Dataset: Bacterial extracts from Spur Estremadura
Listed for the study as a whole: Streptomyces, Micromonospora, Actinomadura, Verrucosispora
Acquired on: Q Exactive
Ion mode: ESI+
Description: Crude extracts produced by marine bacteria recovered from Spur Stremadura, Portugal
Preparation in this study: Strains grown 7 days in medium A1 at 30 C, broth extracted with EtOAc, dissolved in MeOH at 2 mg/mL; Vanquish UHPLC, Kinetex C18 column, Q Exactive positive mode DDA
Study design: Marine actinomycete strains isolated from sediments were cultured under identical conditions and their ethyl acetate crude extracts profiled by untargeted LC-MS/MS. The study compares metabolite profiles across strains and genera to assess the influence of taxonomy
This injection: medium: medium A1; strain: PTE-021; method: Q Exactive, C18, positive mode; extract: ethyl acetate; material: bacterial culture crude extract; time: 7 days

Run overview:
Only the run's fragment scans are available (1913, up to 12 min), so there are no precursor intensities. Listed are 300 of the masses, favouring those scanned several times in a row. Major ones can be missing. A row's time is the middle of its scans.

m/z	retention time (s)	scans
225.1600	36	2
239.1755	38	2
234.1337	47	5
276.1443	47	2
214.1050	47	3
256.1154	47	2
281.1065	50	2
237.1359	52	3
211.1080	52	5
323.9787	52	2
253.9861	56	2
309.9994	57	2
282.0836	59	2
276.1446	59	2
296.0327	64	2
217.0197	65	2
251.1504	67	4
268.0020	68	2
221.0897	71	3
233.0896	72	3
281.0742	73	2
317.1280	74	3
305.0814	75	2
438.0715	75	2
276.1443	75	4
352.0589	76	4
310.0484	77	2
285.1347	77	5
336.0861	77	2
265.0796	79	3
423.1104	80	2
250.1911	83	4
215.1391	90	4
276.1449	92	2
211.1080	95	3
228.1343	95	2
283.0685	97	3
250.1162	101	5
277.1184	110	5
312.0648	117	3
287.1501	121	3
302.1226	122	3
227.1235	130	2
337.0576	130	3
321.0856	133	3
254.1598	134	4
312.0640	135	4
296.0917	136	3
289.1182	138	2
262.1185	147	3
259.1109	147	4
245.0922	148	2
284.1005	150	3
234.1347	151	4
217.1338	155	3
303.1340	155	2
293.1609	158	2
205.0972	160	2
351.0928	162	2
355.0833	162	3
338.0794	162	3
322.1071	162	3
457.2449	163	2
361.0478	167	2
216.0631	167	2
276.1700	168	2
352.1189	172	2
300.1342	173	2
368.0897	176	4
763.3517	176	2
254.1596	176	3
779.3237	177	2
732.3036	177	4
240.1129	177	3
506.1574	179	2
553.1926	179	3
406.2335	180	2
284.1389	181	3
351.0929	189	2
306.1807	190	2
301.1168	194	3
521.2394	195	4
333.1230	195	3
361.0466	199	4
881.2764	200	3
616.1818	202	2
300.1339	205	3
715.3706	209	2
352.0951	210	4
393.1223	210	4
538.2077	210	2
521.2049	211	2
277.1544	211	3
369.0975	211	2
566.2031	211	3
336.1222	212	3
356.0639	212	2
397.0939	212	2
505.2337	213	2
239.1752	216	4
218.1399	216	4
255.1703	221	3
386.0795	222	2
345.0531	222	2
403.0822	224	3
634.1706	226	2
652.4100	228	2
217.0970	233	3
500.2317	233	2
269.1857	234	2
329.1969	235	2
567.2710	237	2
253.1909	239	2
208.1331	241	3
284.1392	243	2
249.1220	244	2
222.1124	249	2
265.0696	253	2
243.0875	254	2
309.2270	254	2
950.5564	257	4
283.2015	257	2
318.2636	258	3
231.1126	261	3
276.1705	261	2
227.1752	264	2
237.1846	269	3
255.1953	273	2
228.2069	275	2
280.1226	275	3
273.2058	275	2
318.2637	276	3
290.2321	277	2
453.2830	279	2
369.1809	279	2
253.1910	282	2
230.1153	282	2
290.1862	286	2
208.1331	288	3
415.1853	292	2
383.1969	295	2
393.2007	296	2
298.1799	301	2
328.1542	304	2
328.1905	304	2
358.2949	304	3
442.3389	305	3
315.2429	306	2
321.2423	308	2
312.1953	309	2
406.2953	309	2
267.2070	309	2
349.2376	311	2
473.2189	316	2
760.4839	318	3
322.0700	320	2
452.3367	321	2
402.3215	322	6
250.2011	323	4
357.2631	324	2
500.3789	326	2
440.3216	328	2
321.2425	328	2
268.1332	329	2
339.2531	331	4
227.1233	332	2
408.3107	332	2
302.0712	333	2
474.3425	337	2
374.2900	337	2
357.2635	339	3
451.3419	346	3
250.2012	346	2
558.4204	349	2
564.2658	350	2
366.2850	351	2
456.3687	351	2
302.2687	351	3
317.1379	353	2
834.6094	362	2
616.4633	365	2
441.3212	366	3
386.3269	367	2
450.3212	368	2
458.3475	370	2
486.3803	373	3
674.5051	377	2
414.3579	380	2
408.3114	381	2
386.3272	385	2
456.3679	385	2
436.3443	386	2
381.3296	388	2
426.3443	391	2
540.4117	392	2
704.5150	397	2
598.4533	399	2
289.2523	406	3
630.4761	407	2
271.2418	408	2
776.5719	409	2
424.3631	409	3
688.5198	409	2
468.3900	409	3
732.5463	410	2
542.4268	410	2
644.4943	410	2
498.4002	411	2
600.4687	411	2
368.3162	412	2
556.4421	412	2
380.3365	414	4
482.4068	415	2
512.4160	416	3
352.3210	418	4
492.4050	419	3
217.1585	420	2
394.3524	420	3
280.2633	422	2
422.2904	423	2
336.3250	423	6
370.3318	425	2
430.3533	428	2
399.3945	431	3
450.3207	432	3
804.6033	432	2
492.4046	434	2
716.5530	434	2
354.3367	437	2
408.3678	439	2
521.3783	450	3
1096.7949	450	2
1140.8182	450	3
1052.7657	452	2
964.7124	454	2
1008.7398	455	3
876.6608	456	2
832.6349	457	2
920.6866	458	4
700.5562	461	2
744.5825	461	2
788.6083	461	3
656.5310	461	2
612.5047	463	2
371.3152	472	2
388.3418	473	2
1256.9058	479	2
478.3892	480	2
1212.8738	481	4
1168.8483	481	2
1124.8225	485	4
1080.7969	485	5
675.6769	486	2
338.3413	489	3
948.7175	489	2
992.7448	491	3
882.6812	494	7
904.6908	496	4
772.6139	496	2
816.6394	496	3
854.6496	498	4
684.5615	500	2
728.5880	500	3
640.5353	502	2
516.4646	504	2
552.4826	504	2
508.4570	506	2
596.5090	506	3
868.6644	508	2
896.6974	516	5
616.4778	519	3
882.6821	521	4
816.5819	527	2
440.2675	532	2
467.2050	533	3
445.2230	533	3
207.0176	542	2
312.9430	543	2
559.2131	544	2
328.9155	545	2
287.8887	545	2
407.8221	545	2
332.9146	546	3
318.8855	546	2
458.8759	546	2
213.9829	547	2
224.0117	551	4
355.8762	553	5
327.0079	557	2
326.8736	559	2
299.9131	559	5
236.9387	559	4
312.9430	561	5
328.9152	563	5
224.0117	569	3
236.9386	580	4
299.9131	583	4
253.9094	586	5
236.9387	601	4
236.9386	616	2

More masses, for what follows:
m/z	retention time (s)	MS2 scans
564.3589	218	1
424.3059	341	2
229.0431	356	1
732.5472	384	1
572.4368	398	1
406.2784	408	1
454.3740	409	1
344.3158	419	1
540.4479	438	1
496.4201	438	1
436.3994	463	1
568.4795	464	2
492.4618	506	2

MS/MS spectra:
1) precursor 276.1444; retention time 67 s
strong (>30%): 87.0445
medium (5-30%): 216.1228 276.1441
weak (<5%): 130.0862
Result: Likely 2-[bis(2-acetyloxyethyl)amino]ethyl acetate, CC(=O)OCCN(CCOC(C)=O)CCOC(C)=O (C12H21NO6, [M+H]+). Likely class: Carboxylic acids and derivatives.
Peak assignments: 276.1441: C12H22NO6+ (precursor); 216.1228: C10H18NO4+ (piece *CCN(CCOC(C)=O)CCOC(C)=O); 87.0445: C4H7O2+ (piece *CCOC(C)=O)
Possible structures for C12H21NO6 [M+H]+ (probability): 2-[bis(2-acetyloxyethyl)amino]ethyl acetate, CC(=O)OCCN(CCOC(C)=O)CCOC(C)=O 76%; something else 24%

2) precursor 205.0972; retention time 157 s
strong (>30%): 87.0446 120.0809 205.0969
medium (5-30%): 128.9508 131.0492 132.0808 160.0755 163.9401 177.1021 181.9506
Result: [M+H]+ of C11H12N2O2; a weak lead is O=C1CNC(=O)C(Cc2ccccc2)N1 or something close to it. Likely class: Carboxylic acids and derivatives.
Peak assignments: 205.0969: C11H13N2O2+ (precursor); 177.1021: C10H13N2O+; 160.0755: C10H10NO+; 132.0808: C9H10N+; 131.0492: C9H7O+; 120.0809: C8H10N+; 87.0446: C4H7O2+

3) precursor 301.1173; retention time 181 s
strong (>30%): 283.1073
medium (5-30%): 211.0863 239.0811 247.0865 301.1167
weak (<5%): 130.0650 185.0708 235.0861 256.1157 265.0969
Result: [M+H]+ of C16H16N2O4; best candidate, uncertain: 3,4,5-trihydroxy-1-(9H-pyrido[3,4-b]indol-1-yl)pentan-1-one, O=C(CC(O)C(O)CO)c1nccc2c1[nH]c1ccccc12. Likely class: Harmala alkaloids.
Peak assignments: 301.1167: C16H17N2O4+ (precursor); 283.1073: C16H15N2O3+; 265.0969: C16H13N2O2+; 247.0865: C16H11N2O+; 239.0811: C14H11N2O2+; 211.0863: C13H11N2O+; 185.0708: C11H9N2O+
Possible structures for C16H16N2O4 [M+H]+ (probability): 3,4,5-trihydroxy-1-(9H-pyrido[3,4-b]indol-1-yl)pentan-1-one, O=C(CC(O)C(O)CO)c1nccc2c1[nH]c1ccccc12 64%; 3,4,5-trihydroxy-2-(9H-pyrido[3,4-b]indol-1-yl)pentanal, O=CC(c1nccc2c1[nH]c1ccccc12)C(O)C(O)CO 3%; something else 33%

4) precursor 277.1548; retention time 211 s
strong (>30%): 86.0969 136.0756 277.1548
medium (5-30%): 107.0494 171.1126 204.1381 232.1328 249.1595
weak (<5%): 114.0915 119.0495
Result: Level 2: Cyclo(Tyr-Leu) | C15H20N2O3 | [M+H]+ | CC(C)CC1NC(=O)C(Cc2ccc(O)cc2)NC1=O Regioisomers cannot be ruled out by MS2. (Carboxylic acids and derivatives).
Peak assignments: 277.1548: C15H21N2O3+ (precursor); 249.1595: C14H21N2O2+; 232.1328: C14H18NO2+; 204.1381: C13H18NO+; 171.1126: C8H15N2O2+; 136.0756: C8H10NO+; 119.0495: C8H7O+; 114.0915: C6H12NO+; 107.0494: C7H7O+; 86.0969: C5H12N+

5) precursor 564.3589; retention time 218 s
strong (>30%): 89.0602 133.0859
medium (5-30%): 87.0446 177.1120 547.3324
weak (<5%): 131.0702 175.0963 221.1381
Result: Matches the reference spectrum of dodecaethylene glycol. Formula C24H50O13, ion [M+NH4]+, structure OCCOCCOCCOCCOCCOCCOCCOCCOCCOCCOCCOCCO. Belongs to Organooxygen compounds.
Peak assignments: 547.3324: C24H51O13+; 221.1381: C10H21O5+ (piece *CCOCCOCCOCCOCCO); 177.1120: C8H17O4+ (piece *CCOCCOCCOCCO); 175.0963: C8H15O4+; 133.0859: C6H13O3+ (piece *CCOCCOCCO); 131.0702: C6H11O3+; 89.0602: C4H9O2+ (piece *CCOCCO); 87.0446: C4H7O2+

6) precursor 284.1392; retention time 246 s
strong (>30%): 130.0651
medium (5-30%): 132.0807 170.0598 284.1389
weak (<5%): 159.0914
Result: Neutral formula C16H17N3O2 ([M+H]+); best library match cyclo(L-Trp-L-Pro), SMILES O=C1NC(Cc2c[nH]c3ccccc23)C(=O)N2CCCC12. No standard was run, so an isomer is possible. Belongs to Carboxylic acids and derivatives.
Peak assignments: 284.1389: C16H18N3O2+ (precursor); 170.0598: C11H8NO+; 159.0914: C10H11N2+ tryptophan immonium; 132.0807: C9H10N+ (piece *Cc1c[nH]c2ccccc12); 130.0651: C9H8N+ indolylmethyl (quinolinium)

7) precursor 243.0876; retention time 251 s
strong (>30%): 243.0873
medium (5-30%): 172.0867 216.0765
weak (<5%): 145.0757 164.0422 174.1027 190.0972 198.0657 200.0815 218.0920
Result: [M+H]+, C12H10N4O2, Cc1cc2nc3nc(O)nc(O)c3nc2cc1C, lumichrome [level 2] A positional isomer or stereoisomer could give the same spectrum. (Pteridines and derivatives).
Peak assignments: 243.0873: C12H11N4O2+ (precursor); 216.0765: C11H10N3O2+; 200.0815: C11H10N3O+; 198.0657: C11H8N3O+; 172.0867: C10H10N3+

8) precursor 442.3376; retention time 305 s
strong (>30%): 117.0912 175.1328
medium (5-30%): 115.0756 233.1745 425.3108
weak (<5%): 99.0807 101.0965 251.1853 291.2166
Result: Likely PPG (7), CC(O)COC(C)COC(C)COC(C)COC(C)COC(C)COC(C)CO (C21H44O8, [M+NH4]+). Likely class: Organooxygen compounds.
Peak assignments: 425.3108: C21H45O8+; 251.1853: C12H27O5+; 233.1745: C12H25O4+; 175.1328: C9H19O3+; 117.0912: C6H13O2+; 115.0756: C6H11O2+; 99.0807: C6H11O+
Possible structures for C21H44O8 [M+NH4]+ (probability): PPG (7), CC(O)COC(C)COC(C)COC(C)COC(C)COC(C)COC(C)CO 76%; CC(O)COCC(C)OCC(C)OCC(C)OCC(C)OCC(C)OCC(C)O 4%; something else 20%

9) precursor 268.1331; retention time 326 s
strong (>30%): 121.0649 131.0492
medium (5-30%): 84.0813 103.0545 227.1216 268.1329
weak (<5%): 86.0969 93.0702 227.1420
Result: Likely N-trans-cinnamoyltyramine, O=C(C=Cc1ccccc1)NCCc1ccc(O)cc1 (C17H17NO2, [M+H]+). Likely class: Cinnamic acids and derivatives.
Peak assignments: 268.1329: C17H18NO2+ (precursor); 131.0492: C9H7O+ (piece *C(=O)C=Cc1ccccc1); 121.0649: C8H9O+ (piece *CCc1ccc(O)cc1); 103.0545: C8H7+ (piece *C=Cc1ccccc1); 86.0969: C5H12N+; 84.0813: C5H10N+
Possible structures for C17H17NO2 [M+H]+ (probability): N-trans-cinnamoyltyramine, O=C(C=Cc1ccccc1)NCCc1ccc(O)cc1 70%; something else 30%

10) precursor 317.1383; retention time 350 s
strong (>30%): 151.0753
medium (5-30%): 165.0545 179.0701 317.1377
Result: [M+H]+ of 1,2-bis(3,4-dimethoxyphenyl)ethanone (C18H20O5); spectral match. c1(OC)cc(CC(=O)c2ccc(OC)c(OC)c2)ccc1OC. Belongs to Phenylpropanoids and polyketides > Stilbenes.
Peak assignments: 317.1377: C18H21O5+ (precursor); 179.0701: C10H11O3+; 165.0545: C9H9O3+ (piece *C(=O)c1ccc(OC)c(OC)c1); 151.0753: C9H11O2+ (piece *Cc1ccc(OC)c(OC)c1)

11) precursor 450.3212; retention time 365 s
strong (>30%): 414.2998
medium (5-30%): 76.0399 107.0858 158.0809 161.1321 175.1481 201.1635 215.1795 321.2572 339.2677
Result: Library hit: Glycoursodeoxycholic acid; C26H43NO5; [M+H]+; CC(CCC(=O)NCC(=O)O)C1CCC2C3C(O)CC4CC(O)CCC4(C)C3CCC12C. Could also be glycodeoxycholic acid (CC(CCC(=O)NCC(=O)O)C1CCC2C3CCC4CC(O)CCC4(C)C3CC(O)C12C). Belongs to Lipids and lipid-like molecules > Steroids and steroid derivatives.
Peak assignments: 414.2998: C26H40NO3+; 339.2677: C24H35O+; 321.2572: C24H33+; 215.1795: C16H23+; 201.1635: C15H21+; 175.1481: C13H19+; 161.1321: C12H17+; 158.0809: C7H12NO3+; 107.0858: C8H11+; 76.0399: C2H6NO2+

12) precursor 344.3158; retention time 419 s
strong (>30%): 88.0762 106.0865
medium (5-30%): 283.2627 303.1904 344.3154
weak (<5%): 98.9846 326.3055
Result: Likely N,N-bis(2-hydroxyethyl)hexadecanamide, CCCCCCCCCCCCCCCC(=O)N(CCO)CCO or a close isomer (C20H41NO3, [M+H]+). Likely class: Fatty Acyls.
Peak assignments: 344.3154: C20H42NO3+ (precursor); 283.2627: C18H35O2+; 106.0865: C4H12NO2+; 88.0762: C4H10NO+

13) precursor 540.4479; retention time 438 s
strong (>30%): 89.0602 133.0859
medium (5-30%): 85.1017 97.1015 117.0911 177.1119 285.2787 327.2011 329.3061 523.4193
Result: [M+NH4]+ of C28H58O8; a weak lead is CCCCCCCCCCCCCCOCCOCCOCCOCCOCCOCCOCCO or something close to it. Likely class: Organooxygen compounds.
Peak assignments: 523.4193: C28H59O8+; 327.2011: C14H31O8+; 285.2787: C18H37O2+; 117.0911: C6H13O2+; 97.1015: C7H13+; 85.1017: C6H13+

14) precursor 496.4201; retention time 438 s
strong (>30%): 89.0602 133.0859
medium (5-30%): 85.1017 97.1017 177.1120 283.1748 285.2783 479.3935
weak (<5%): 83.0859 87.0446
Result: [M+NH4]+ of C26H54O7; a weak lead is 3,6,9,12,15,18-Hexaoxadotriacontan-1-ol, CCCCCCCCCCCCCCOCCOCCOCCOCCOCCOCCO or something close to it. Likely class: Organooxygen compounds.
Peak assignments: 479.3935: C26H55O7+; 283.1748: C12H27O7+; 97.1017: C7H13+; 85.1017: C6H13+; 83.0859: C6H11+

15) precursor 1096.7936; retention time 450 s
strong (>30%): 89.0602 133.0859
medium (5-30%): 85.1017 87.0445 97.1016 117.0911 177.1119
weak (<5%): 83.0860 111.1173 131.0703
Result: [M+NH4]+ of C54H110O20; a weak lead is CCCCCCCCCCCCCCCCOCCOCCOCCOCCOCCOCCOCCOCCOCCOCCOCCOCCOCCOCCOCCOCCOCCOCCOCCO or something close to it.
Peak assignments: 177.1119: C8H17O4+; 133.0859: C6H13O3+; 131.0703: C6H11O3+; 117.0911: C6H13O2+; 97.1016: C7H13+; 89.0602: C4H9O2+; 87.0445: C4H7O2+; 85.1017: C6H13+; 83.0860: C6H11+
Possible structures for C54H110O20 [M+NH4]+ (probability): CCCCCCCCCCCCCCCCOCCOCCOCCOCCOCCOCCOCCOCCOCCOCCOCCOCCOCCOCCOCCOCCOCCOCCOCCO 36%; something else 64%

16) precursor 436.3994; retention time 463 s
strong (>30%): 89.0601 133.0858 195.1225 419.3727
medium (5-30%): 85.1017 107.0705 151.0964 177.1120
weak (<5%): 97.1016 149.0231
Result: Likely 2-[2-[2-(2-hexadecoxyethoxy)ethoxy]ethoxy]ethanol, CCCCCCCCCCCCCCCCOCCOCCOCCOCCO or a close isomer (C24H50O5, [M+NH4]+). Likely class: Organooxygen compounds.
Peak assignments: 419.3727: C24H51O5+; 195.1225: C8H19O5+; 151.0964: C6H15O4+; 107.0705: C4H11O3+; 97.1016: C7H13+; 85.1017: C6H13+

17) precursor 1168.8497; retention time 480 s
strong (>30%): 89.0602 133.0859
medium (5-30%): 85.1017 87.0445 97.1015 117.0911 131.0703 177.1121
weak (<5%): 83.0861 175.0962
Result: [M+NH4]+ of C58H118O21; a weak lead is CCCCCCCCCCCCCCCCCCOCCOCCOCCOCCOCCOCCOCCOCCOCCOCCOCCOCCOCCOCCOCCOCCOCCOCCOCCOCCO or something close to it.
Peak assignments: 177.1121: C8H17O4+; 133.0859: C6H13O3+; 131.0703: C6H11O3+; 117.0911: C6H13O2+; 97.1015: C7H13+; 89.0602: C4H9O2+; 87.0445: C4H7O2+; 85.1017: C6H13+; 83.0861: C6H11+

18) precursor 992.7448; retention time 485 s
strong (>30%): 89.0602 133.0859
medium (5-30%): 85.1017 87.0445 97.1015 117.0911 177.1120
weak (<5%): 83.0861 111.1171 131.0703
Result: [M+NH4]+ of C50H102O17; a weak lead is CCCCCCCCCCCCCCCCCCOCCOCCOCCOCCOCCOCCOCCOCCOCCOCCOCCOCCOCCOCCOCCOCCO or something close to it.
Peak assignments: 177.1120: C8H17O4+; 133.0859: C6H13O3+; 131.0703: C6H11O3+; 117.0911: C6H13O2+; 97.1015: C7H13+; 89.0602: C4H9O2+; 87.0445: C4H7O2+; 85.1017: C6H13+; 83.0861: C6H11+

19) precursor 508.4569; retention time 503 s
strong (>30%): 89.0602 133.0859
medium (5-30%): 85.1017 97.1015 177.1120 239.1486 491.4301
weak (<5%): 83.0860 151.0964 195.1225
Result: [M+NH4]+ of C28H58O6; a weak lead is 2-[2-[2-[2-(2-octadecoxyethoxy)ethoxy]ethoxy]ethoxy]ethanol, CCCCCCCCCCCCCCCCCCOCCOCCOCCOCCOCCO or something close to it. Likely class: Organooxygen compounds.
Peak assignments: 491.4301: C28H59O6+; 239.1486: C10H23O6+; 151.0964: C6H15O4+; 97.1015: C7H13+; 85.1017: C6H13+; 83.0860: C6H11+

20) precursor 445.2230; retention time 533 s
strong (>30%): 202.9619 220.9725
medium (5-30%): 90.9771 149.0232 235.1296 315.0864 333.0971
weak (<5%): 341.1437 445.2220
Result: Likely Docusate, CCCCC(CC)COC(=O)CC(C(=O)OCC(CC)CCCC)S(=O)(=O)O (C20H38O7S, [M+Na]+). Likely class: Fatty Acyls.
Peak assignments: 445.2220: C20H38NaO7S+ (precursor); 333.0971: C12H22NaO7S+; 315.0864: C12H20NaO6S+; 235.1296: C12H20NaO3+; 220.9725: C4H6NaO7S+; 202.9619: C4H4NaO6S+; 149.0232: C8H5O3+
Possible structures for C20H38O7S [M+Na]+ (probability): Docusate, CCCCC(CC)COC(=O)CC(C(=O)OCC(CC)CCCC)S(=O)(=O)O 89%; something else 11%

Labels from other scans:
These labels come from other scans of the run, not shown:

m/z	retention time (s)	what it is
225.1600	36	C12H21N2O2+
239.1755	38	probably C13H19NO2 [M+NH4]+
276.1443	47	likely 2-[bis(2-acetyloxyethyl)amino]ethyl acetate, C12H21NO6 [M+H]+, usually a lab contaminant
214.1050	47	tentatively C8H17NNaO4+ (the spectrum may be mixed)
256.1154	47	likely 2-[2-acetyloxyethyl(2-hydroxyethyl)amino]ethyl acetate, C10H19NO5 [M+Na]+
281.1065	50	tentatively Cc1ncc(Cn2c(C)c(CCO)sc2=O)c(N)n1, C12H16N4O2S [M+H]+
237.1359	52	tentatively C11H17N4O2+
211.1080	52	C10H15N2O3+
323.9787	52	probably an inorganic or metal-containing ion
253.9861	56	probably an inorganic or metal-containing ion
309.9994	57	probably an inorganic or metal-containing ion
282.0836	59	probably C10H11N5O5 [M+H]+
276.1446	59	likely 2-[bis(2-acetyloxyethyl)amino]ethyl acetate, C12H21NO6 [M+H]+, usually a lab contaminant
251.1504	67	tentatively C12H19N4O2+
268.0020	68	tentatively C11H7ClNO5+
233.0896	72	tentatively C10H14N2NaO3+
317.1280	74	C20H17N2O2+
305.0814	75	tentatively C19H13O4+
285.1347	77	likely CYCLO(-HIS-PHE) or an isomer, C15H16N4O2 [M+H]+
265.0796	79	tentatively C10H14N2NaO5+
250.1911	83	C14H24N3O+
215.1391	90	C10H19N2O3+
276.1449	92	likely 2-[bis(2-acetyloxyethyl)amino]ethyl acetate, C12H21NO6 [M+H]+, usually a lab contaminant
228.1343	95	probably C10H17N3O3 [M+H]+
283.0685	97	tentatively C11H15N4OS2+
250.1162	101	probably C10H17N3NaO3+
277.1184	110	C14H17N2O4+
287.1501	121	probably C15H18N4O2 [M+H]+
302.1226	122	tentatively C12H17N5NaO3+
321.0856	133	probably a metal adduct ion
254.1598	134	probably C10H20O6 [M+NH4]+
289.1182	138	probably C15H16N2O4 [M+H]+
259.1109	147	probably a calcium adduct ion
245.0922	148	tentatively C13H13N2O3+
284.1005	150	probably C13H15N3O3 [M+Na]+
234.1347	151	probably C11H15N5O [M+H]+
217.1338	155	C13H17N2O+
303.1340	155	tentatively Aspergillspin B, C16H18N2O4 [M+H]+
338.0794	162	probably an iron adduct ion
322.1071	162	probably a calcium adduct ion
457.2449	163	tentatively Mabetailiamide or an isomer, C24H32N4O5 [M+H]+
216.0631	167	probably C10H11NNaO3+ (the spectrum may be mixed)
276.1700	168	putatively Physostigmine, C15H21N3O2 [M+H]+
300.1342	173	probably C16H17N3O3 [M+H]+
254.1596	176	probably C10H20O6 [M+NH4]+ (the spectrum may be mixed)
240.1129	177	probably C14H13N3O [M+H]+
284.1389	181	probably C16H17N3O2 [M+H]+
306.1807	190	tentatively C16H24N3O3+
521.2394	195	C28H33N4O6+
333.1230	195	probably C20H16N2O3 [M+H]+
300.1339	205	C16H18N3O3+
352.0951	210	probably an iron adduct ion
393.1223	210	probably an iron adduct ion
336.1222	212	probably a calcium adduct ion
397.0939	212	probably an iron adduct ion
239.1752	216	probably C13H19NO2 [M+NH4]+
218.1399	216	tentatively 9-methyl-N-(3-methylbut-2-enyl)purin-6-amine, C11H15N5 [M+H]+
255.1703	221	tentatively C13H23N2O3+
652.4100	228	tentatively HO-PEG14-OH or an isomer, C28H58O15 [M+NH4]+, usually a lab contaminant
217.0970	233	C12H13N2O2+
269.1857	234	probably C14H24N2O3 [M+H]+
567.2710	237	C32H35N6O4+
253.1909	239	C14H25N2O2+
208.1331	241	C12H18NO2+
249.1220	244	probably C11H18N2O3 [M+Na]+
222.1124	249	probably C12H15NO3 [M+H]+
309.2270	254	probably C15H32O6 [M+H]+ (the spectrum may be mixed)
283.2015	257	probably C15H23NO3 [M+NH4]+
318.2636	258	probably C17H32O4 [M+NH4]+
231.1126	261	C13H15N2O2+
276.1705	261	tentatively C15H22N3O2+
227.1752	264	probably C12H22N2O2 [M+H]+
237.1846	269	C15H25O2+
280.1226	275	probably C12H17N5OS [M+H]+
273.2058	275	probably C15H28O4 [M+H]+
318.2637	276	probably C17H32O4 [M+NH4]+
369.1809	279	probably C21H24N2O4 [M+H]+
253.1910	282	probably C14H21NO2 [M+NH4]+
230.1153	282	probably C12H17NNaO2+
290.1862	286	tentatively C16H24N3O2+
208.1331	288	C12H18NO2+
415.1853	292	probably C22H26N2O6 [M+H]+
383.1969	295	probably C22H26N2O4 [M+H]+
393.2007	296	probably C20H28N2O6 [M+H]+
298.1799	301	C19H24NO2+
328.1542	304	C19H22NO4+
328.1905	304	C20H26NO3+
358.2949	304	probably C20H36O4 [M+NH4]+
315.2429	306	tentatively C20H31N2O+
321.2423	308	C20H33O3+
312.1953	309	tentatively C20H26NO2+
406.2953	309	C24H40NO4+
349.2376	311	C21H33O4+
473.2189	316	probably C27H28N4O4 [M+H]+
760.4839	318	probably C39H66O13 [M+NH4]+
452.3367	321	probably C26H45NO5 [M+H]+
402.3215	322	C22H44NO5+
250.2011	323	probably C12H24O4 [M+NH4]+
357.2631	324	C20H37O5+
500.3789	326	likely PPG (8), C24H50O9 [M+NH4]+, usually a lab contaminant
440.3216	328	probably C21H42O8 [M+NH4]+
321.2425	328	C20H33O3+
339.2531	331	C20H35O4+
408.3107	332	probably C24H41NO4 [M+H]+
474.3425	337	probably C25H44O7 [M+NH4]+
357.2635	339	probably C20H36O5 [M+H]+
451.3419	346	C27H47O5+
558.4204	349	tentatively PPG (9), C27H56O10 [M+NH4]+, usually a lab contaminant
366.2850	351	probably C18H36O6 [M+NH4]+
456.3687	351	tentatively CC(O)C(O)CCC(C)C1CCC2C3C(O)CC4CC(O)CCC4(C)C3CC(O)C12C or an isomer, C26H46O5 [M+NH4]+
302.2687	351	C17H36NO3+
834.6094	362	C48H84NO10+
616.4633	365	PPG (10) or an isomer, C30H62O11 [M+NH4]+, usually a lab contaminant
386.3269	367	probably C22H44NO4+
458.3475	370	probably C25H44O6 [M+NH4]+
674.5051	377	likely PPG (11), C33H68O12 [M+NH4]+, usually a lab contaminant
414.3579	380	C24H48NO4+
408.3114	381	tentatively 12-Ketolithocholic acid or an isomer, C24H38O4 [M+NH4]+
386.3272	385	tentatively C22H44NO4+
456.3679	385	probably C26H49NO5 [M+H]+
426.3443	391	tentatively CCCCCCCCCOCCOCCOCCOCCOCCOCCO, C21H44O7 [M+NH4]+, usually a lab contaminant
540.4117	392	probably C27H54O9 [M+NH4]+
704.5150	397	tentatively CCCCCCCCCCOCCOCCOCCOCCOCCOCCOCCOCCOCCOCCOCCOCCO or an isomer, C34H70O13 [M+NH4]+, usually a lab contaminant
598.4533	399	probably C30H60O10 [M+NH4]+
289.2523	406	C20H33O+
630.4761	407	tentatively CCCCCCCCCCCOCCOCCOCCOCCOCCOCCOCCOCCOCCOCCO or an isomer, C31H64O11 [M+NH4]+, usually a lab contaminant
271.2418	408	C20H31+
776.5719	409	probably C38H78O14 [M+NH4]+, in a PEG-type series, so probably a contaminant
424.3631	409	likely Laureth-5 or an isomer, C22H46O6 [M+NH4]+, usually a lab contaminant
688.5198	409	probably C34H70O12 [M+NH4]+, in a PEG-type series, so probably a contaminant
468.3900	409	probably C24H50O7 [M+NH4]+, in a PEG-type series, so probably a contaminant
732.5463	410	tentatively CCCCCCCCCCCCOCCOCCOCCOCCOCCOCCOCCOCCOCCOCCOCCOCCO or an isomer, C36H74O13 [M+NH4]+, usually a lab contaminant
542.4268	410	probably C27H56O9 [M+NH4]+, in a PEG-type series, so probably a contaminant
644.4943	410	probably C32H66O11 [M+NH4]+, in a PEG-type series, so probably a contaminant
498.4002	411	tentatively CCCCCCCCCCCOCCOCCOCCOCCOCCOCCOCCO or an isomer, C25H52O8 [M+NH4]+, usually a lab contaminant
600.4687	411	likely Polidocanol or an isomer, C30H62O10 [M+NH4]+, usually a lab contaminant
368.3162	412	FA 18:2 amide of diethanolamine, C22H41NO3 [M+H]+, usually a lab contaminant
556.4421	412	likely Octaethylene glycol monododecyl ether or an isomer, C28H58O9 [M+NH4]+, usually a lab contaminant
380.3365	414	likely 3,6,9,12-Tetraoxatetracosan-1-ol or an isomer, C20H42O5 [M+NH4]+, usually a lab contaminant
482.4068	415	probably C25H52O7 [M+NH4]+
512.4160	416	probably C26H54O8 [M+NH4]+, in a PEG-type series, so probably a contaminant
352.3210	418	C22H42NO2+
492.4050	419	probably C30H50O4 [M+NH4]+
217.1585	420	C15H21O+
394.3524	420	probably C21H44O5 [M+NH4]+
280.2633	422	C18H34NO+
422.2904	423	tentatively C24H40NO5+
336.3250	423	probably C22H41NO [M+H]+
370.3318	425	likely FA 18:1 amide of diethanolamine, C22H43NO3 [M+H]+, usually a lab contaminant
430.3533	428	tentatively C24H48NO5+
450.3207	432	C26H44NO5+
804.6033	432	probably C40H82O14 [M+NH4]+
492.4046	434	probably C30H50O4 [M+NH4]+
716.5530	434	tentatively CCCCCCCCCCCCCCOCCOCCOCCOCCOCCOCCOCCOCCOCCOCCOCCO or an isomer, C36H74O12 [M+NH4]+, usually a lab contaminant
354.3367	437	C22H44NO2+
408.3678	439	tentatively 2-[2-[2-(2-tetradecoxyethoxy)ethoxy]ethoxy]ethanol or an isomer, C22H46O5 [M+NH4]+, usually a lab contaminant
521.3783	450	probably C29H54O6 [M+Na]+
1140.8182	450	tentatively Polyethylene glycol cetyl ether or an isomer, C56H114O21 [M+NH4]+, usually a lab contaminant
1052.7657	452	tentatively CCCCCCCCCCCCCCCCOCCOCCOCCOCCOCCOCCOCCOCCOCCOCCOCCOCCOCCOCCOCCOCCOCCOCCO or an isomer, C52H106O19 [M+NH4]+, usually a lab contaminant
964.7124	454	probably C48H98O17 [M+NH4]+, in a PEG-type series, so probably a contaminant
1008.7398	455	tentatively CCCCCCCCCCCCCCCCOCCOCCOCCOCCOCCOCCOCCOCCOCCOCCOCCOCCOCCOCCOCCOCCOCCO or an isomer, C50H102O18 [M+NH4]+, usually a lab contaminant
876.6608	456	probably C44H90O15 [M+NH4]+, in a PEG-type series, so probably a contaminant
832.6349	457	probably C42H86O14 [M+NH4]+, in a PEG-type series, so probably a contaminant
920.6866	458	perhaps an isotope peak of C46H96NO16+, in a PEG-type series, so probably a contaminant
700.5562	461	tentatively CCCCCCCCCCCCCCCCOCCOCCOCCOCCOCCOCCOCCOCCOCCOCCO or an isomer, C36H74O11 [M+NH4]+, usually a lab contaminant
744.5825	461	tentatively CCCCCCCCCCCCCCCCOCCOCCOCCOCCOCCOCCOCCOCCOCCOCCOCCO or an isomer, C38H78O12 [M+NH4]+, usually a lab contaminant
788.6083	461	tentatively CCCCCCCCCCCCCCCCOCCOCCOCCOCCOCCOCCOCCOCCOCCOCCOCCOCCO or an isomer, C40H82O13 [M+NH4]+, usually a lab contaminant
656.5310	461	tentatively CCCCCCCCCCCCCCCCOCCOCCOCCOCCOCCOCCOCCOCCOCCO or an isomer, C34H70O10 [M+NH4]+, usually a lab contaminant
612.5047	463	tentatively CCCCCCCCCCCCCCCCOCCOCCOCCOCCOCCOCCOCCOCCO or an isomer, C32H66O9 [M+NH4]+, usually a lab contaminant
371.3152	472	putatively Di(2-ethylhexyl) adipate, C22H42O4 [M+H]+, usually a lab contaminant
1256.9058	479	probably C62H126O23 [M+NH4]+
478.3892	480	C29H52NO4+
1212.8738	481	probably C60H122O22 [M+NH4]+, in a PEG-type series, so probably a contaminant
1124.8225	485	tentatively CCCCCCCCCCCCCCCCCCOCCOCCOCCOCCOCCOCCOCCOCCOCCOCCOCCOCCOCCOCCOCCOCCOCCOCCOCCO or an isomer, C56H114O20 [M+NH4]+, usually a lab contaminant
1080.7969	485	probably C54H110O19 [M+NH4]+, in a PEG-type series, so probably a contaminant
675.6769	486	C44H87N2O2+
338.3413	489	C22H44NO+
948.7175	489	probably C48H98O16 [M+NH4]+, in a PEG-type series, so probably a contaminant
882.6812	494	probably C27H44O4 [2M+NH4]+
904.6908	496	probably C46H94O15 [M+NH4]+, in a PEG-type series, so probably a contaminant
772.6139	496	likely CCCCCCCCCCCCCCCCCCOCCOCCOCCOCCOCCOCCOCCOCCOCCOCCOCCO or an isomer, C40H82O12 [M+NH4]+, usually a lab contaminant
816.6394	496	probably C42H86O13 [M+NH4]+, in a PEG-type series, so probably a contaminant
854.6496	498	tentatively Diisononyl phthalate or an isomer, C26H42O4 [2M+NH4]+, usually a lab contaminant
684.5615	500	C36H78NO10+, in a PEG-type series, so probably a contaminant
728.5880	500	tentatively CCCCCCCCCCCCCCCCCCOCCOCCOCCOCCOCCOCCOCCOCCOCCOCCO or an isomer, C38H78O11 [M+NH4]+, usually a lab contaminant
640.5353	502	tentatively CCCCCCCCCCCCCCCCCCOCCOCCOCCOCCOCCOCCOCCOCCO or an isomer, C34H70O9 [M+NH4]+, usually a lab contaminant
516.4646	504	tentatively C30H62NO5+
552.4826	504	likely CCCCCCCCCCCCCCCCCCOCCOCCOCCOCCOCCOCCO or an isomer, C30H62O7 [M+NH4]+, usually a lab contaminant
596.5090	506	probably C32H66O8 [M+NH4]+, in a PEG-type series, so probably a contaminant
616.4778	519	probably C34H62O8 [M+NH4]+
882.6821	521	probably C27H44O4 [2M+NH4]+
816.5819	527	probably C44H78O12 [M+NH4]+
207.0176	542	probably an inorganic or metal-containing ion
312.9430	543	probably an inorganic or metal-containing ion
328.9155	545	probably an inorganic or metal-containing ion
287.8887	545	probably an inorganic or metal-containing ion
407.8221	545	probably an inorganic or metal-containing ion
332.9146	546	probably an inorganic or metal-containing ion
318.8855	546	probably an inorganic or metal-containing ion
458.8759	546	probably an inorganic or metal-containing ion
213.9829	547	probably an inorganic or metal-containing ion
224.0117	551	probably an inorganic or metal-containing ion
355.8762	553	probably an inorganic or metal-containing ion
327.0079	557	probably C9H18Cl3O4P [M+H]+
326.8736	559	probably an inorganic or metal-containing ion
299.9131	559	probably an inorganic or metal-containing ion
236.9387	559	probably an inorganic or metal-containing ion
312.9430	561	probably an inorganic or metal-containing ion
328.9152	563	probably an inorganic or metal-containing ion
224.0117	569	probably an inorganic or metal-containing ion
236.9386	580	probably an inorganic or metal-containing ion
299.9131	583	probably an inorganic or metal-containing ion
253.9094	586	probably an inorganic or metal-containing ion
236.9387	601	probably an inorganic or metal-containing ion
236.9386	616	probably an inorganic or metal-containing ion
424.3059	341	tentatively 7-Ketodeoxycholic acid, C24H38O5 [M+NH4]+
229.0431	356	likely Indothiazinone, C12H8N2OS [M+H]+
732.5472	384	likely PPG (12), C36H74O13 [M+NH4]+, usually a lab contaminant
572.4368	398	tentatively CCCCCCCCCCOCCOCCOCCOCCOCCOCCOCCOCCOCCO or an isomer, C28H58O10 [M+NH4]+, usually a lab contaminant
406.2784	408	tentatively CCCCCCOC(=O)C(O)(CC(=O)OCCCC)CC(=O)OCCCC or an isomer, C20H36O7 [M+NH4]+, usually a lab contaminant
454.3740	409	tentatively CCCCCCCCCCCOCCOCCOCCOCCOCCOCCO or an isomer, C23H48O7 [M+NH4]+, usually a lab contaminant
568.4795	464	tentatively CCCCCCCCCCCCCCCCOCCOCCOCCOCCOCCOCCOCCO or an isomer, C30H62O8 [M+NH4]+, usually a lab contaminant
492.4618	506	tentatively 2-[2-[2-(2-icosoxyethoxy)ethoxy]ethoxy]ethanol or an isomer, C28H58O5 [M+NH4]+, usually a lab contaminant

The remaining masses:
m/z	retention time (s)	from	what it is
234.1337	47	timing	probably [M+H]+ of the molecule that gives 256.1154 (C10H19NO5)
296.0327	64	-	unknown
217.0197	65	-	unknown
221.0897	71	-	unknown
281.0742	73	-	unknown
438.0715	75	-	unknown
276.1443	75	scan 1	likely 2-[bis(2-acetyloxyethyl)amino]ethyl acetate, C12H21NO6 [M+H]+, usually a lab contaminant
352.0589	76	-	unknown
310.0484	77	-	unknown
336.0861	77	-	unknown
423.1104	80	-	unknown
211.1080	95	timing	probably [M+H-NH3]+ of the molecule that gives 228.1343 (C10H17N3O3)
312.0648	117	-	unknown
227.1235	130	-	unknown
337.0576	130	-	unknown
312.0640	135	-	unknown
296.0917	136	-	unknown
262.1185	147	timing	probably [M+H]+ of the molecule that gives 284.1005 (C13H15N3O3)
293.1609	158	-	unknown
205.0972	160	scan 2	tentatively O=C1CNC(=O)C(Cc2ccccc2)N1 or an isomer, C11H12N2O2 [M+H]+
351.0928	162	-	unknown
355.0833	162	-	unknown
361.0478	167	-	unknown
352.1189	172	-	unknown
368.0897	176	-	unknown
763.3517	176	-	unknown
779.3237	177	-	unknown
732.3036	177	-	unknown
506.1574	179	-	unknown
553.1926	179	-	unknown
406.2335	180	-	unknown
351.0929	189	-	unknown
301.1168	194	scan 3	tentatively 3,4,5-trihydroxy-1-(9H-pyrido[3,4-b]indol-1-yl)pentan-1-one, C16H16N2O4 [M+H]+
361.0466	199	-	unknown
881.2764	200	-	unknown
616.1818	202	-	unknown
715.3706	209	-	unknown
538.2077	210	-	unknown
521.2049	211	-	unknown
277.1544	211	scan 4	putatively Cyclo(Tyr-Leu) or an isomer, C15H20N2O3 [M+H]+
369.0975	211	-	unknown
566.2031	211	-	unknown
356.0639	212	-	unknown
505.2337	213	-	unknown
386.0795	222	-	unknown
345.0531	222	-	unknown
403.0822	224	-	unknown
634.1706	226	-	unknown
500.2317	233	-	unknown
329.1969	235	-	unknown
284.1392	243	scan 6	putatively cyclo(L-Trp-L-Pro), C16H17N3O2 [M+H]+
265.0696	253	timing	probably [M+Na]+ of the molecule that gives 243.0875 (putatively lumichrome)
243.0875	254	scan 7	putatively lumichrome, C12H10N4O2 [M+H]+
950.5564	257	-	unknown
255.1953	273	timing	probably [M+H-H2O]+ of the molecule that gives 273.2058 (C15H28O4)
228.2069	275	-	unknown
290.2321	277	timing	probably [M+NH4]+ of the molecule that gives 273.2058 (C15H28O4)
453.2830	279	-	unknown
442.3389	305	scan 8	likely PPG (7), C21H44O8 [M+NH4]+, usually a lab contaminant
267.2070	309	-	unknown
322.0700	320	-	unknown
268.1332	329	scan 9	likely N-trans-cinnamoyltyramine, C17H17NO2 [M+H]+
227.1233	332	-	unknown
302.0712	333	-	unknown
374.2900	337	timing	probably [M+NH4]+ of the molecule that gives 357.2635 (C20H36O5)
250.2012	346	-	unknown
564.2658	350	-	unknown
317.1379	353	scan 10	putatively 1,2-bis(3,4-dimethoxyphenyl)ethanone, C18H20O5 [M+H]+
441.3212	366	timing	probably [M+H]+ of the molecule that gives 458.3475 (C25H44O6)
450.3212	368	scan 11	putatively Glycoursodeoxycholic acid or an isomer, C26H43NO5 [M+H]+
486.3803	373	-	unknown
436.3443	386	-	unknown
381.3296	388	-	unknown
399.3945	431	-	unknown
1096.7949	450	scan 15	tentatively CCCCCCCCCCCCCCCCOCCOCCOCCOCCOCCOCCOCCOCCOCCOCCOCCOCCOCCOCCOCCOCCOCCOCCOCCO or an isomer, C54H110O20 [M+NH4]+, usually a lab contaminant
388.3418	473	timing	probably [M+NH4]+ of the molecule that gives 371.3152 (putatively Di(2-ethylhexyl) adipate), usually a lab contaminant
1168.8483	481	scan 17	tentatively CCCCCCCCCCCCCCCCCCOCCOCCOCCOCCOCCOCCOCCOCCOCCOCCOCCOCCOCCOCCOCCOCCOCCOCCOCCOCCO or an isomer, C58H118O21 [M+NH4]+, usually a lab contaminant
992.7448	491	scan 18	tentatively CCCCCCCCCCCCCCCCCCOCCOCCOCCOCCOCCOCCOCCOCCOCCOCCOCCOCCOCCOCCOCCOCCO or an isomer, C50H102O17 [M+NH4]+, usually a lab contaminant
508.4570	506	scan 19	tentatively 2-[2-[2-[2-(2-octadecoxyethoxy)ethoxy]ethoxy]ethoxy]ethanol or an isomer, C28H58O6 [M+NH4]+, usually a lab contaminant
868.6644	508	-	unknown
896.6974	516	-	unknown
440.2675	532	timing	probably [M+NH4]+ of the molecule that gives 445.2230 (likely Docusate), usually a lab contaminant
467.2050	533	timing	probably [M+2Na-H]+ of the molecule that gives 445.2230 (likely Docusate), usually a lab contaminant
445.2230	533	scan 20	likely Docusate, C20H38O7S [M+Na]+, usually a lab contaminant
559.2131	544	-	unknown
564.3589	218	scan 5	putatively dodecaethylene glycol, C24H50O13 [M+NH4]+, usually a lab contaminant
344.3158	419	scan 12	likely N,N-bis(2-hydroxyethyl)hexadecanamide or an isomer, C20H41NO3 [M+H]+, usually a lab contaminant
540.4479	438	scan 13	tentatively CCCCCCCCCCCCCCOCCOCCOCCOCCOCCOCCOCCO or an isomer, C28H58O8 [M+NH4]+, usually a lab contaminant
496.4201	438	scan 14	tentatively 3,6,9,12,15,18-Hexaoxadotriacontan-1-ol or an isomer, C26H54O7 [M+NH4]+, usually a lab contaminant
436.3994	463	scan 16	likely 2-[2-[2-(2-hexadecoxyethoxy)ethoxy]ethoxy]ethanol or an isomer, C24H50O5 [M+NH4]+, usually a lab contaminant

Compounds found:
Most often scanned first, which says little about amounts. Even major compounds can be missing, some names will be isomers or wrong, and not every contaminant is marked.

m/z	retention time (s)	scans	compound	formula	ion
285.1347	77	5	likely CYCLO(-HIS-PHE) or an isomer	C15H16N4O2	[M+H]+
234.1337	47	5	likely 2-[2-acetyloxyethyl(2-hydroxyethyl)amino]ethyl acetate	C10H19NO5	probably [M+H]+
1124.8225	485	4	tentatively CCCCCCCCCCCCCCCCCCOCCOCCOCCOCCOCCOCCOCCOCCOCCOCCOCCOCCOCCOCCOCCOCCOCCOCCOCCO or an isomer, usually a lab contaminant	C56H114O20	[M+NH4]+
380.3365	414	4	likely 3,6,9,12-Tetraoxatetracosan-1-ol or an isomer, usually a lab contaminant	C20H42O5	[M+NH4]+
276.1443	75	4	likely 2-[bis(2-acetyloxyethyl)amino]ethyl acetate, usually a lab contaminant	C12H21NO6	[M+H]+
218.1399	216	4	tentatively 9-methyl-N-(3-methylbut-2-enyl)purin-6-amine	C11H15N5	[M+H]+
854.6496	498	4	tentatively Diisononyl phthalate or an isomer, usually a lab contaminant	C26H42O4	[2M+NH4]+
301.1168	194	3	tentatively 3,4,5-trihydroxy-1-(9H-pyrido[3,4-b]indol-1-yl)pentan-1-one	C16H16N2O4	[M+H]+
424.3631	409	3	likely Laureth-5 or an isomer, usually a lab contaminant	C22H46O6	[M+NH4]+
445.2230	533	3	likely Docusate, usually a lab contaminant	C20H38O7S	[M+Na]+
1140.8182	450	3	tentatively Polyethylene glycol cetyl ether or an isomer, usually a lab contaminant	C56H114O21	[M+NH4]+
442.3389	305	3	likely PPG (7), usually a lab contaminant	C21H44O8	[M+NH4]+
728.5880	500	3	tentatively CCCCCCCCCCCCCCCCCCOCCOCCOCCOCCOCCOCCOCCOCCOCCOCCO or an isomer, usually a lab contaminant	C38H78O11	[M+NH4]+
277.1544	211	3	putatively Cyclo(Tyr-Leu) or an isomer	C15H20N2O3	[M+H]+
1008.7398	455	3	tentatively CCCCCCCCCCCCCCCCOCCOCCOCCOCCOCCOCCOCCOCCOCCOCCOCCOCCOCCOCCOCCOCCOCCO or an isomer, usually a lab contaminant	C50H102O18	[M+NH4]+
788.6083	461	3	tentatively CCCCCCCCCCCCCCCCOCCOCCOCCOCCOCCOCCOCCOCCOCCOCCOCCOCCO or an isomer, usually a lab contaminant	C40H82O13	[M+NH4]+
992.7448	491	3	tentatively CCCCCCCCCCCCCCCCCCOCCOCCOCCOCCOCCOCCOCCOCCOCCOCCOCCOCCOCCOCCOCCOCCO or an isomer, usually a lab contaminant	C50H102O17	[M+NH4]+
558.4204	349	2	tentatively PPG (9), usually a lab contaminant	C27H56O10	[M+NH4]+
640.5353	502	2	tentatively CCCCCCCCCCCCCCCCCCOCCOCCOCCOCCOCCOCCOCCOCCO or an isomer, usually a lab contaminant	C34H70O9	[M+NH4]+
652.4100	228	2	tentatively HO-PEG14-OH or an isomer, usually a lab contaminant	C28H58O15	[M+NH4]+
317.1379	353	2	putatively 1,2-bis(3,4-dimethoxyphenyl)ethanone	C18H20O5	[M+H]+
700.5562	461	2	tentatively CCCCCCCCCCCCCCCCOCCOCCOCCOCCOCCOCCOCCOCCOCCOCCO or an isomer, usually a lab contaminant	C36H74O11	[M+NH4]+
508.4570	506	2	tentatively 2-[2-[2-[2-(2-octadecoxyethoxy)ethoxy]ethoxy]ethoxy]ethanol or an isomer, usually a lab contaminant	C28H58O6	[M+NH4]+
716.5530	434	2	tentatively CCCCCCCCCCCCCCOCCOCCOCCOCCOCCOCCOCCOCCOCCOCCOCCO or an isomer, usually a lab contaminant	C36H74O12	[M+NH4]+
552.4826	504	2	likely CCCCCCCCCCCCCCCCCCOCCOCCOCCOCCOCCOCCO or an isomer, usually a lab contaminant	C30H62O7	[M+NH4]+
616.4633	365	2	PPG (10) or an isomer, usually a lab contaminant	C30H62O11	[M+NH4]+
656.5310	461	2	tentatively CCCCCCCCCCCCCCCCOCCOCCOCCOCCOCCOCCOCCOCCOCCO or an isomer, usually a lab contaminant	C34H70O10	[M+NH4]+
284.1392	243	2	putatively cyclo(L-Trp-L-Pro)	C16H17N3O2	[M+H]+
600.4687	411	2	likely Polidocanol or an isomer, usually a lab contaminant	C30H62O10	[M+NH4]+
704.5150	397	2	tentatively CCCCCCCCCCOCCOCCOCCOCCOCCOCCOCCOCCOCCOCCOCCOCCO or an isomer, usually a lab contaminant	C34H70O13	[M+NH4]+
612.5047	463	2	tentatively CCCCCCCCCCCCCCCCOCCOCCOCCOCCOCCOCCOCCOCCO or an isomer, usually a lab contaminant	C32H66O9	[M+NH4]+
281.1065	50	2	tentatively Cc1ncc(Cn2c(C)c(CCO)sc2=O)c(N)n1	C12H16N4O2S	[M+H]+
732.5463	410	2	tentatively CCCCCCCCCCCCOCCOCCOCCOCCOCCOCCOCCOCCOCCOCCOCCOCCO or an isomer, usually a lab contaminant	C36H74O13	[M+NH4]+
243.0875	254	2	putatively lumichrome	C12H10N4O2	[M+H]+
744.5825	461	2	tentatively CCCCCCCCCCCCCCCCOCCOCCOCCOCCOCCOCCOCCOCCOCCOCCOCCO or an isomer, usually a lab contaminant	C38H78O12	[M+NH4]+
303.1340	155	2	tentatively Aspergillspin B	C16H18N2O4	[M+H]+
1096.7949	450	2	tentatively CCCCCCCCCCCCCCCCOCCOCCOCCOCCOCCOCCOCCOCCOCCOCCOCCOCCOCCOCCOCCOCCOCCOCCOCCO or an isomer, usually a lab contaminant	C54H110O20	[M+NH4]+
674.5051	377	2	likely PPG (11), usually a lab contaminant	C33H68O12	[M+NH4]+
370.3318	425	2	likely FA 18:1 amide of diethanolamine, usually a lab contaminant	C22H43NO3	[M+H]+
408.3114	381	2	tentatively 12-Ketolithocholic acid or an isomer	C24H38O4	[M+NH4]+
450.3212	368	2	putatively Glycoursodeoxycholic acid or an isomer	C26H43NO5	[M+H]+
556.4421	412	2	likely Octaethylene glycol monododecyl ether or an isomer, usually a lab contaminant	C28H58O9	[M+NH4]+
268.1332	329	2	likely N-trans-cinnamoyltyramine	C17H17NO2	[M+H]+
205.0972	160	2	tentatively O=C1CNC(=O)C(Cc2ccccc2)N1 or an isomer	C11H12N2O2	[M+H]+
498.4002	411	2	tentatively CCCCCCCCCCCOCCOCCOCCOCCOCCOCCOCCO or an isomer, usually a lab contaminant	C25H52O8	[M+NH4]+
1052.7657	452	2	tentatively CCCCCCCCCCCCCCCCOCCOCCOCCOCCOCCOCCOCCOCCOCCOCCOCCOCCOCCOCCOCCOCCOCCOCCO or an isomer, usually a lab contaminant	C52H106O19	[M+NH4]+
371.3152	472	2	putatively Di(2-ethylhexyl) adipate, usually a lab contaminant	C22H42O4	[M+H]+
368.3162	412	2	FA 18:2 amide of diethanolamine, usually a lab contaminant	C22H41NO3	[M+H]+
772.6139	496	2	likely CCCCCCCCCCCCCCCCCCOCCOCCOCCOCCOCCOCCOCCOCCOCCOCCOCCO or an isomer, usually a lab contaminant	C40H82O12	[M+NH4]+
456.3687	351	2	tentatively CC(O)C(O)CCC(C)C1CCC2C3C(O)CC4CC(O)CCC4(C)C3CC(O)C12C or an isomer	C26H46O5	[M+NH4]+
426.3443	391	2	tentatively CCCCCCCCCOCCOCCOCCOCCOCCOCCO, usually a lab contaminant	C21H44O7	[M+NH4]+
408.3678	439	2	tentatively 2-[2-[2-(2-tetradecoxyethoxy)ethoxy]ethoxy]ethanol or an isomer, usually a lab contaminant	C22H46O5	[M+NH4]+
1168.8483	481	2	tentatively CCCCCCCCCCCCCCCCCCOCCOCCOCCOCCOCCOCCOCCOCCOCCOCCOCCOCCOCCOCCOCCOCCOCCOCCOCCOCCO or an isomer, usually a lab contaminant	C58H118O21	[M+NH4]+
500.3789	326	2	likely PPG (8), usually a lab contaminant	C24H50O9	[M+NH4]+
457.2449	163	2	tentatively Mabetailiamide or an isomer	C24H32N4O5	[M+H]+
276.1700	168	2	putatively Physostigmine	C15H21N3O2	[M+H]+
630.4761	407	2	tentatively CCCCCCCCCCCOCCOCCOCCOCCOCCOCCOCCOCCOCCOCCO or an isomer, usually a lab contaminant	C31H64O11	[M+NH4]+
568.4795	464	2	tentatively CCCCCCCCCCCCCCCCOCCOCCOCCOCCOCCOCCOCCO or an isomer, usually a lab contaminant	C30H62O8	[M+NH4]+
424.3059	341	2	tentatively 7-Ketodeoxycholic acid	C24H38O5	[M+NH4]+
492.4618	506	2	tentatively 2-[2-[2-(2-icosoxyethoxy)ethoxy]ethoxy]ethanol or an isomer, usually a lab contaminant	C28H58O5	[M+NH4]+
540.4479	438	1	tentatively CCCCCCCCCCCCCCOCCOCCOCCOCCOCCOCCOCCO or an isomer, usually a lab contaminant	C28H58O8	[M+NH4]+
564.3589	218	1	putatively dodecaethylene glycol, usually a lab contaminant	C24H50O13	[M+NH4]+
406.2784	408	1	tentatively CCCCCCOC(=O)C(O)(CC(=O)OCCCC)CC(=O)OCCCC or an isomer, usually a lab contaminant	C20H36O7	[M+NH4]+
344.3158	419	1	likely N,N-bis(2-hydroxyethyl)hexadecanamide or an isomer, usually a lab contaminant	C20H41NO3	[M+H]+
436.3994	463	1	likely 2-[2-[2-(2-hexadecoxyethoxy)ethoxy]ethoxy]ethanol or an isomer, usually a lab contaminant	C24H50O5	[M+NH4]+
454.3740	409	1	tentatively CCCCCCCCCCCOCCOCCOCCOCCOCCOCCO or an isomer, usually a lab contaminant	C23H48O7	[M+NH4]+
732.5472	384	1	likely PPG (12), usually a lab contaminant	C36H74O13	[M+NH4]+
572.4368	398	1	tentatively CCCCCCCCCCOCCOCCOCCOCCOCCOCCOCCOCCOCCO or an isomer, usually a lab contaminant	C28H58O10	[M+NH4]+
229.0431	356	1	likely Indothiazinone	C12H8N2OS	[M+H]+
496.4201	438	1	tentatively 3,6,9,12,15,18-Hexaoxadotriacontan-1-ol or an isomer, usually a lab contaminant	C26H54O7	[M+NH4]+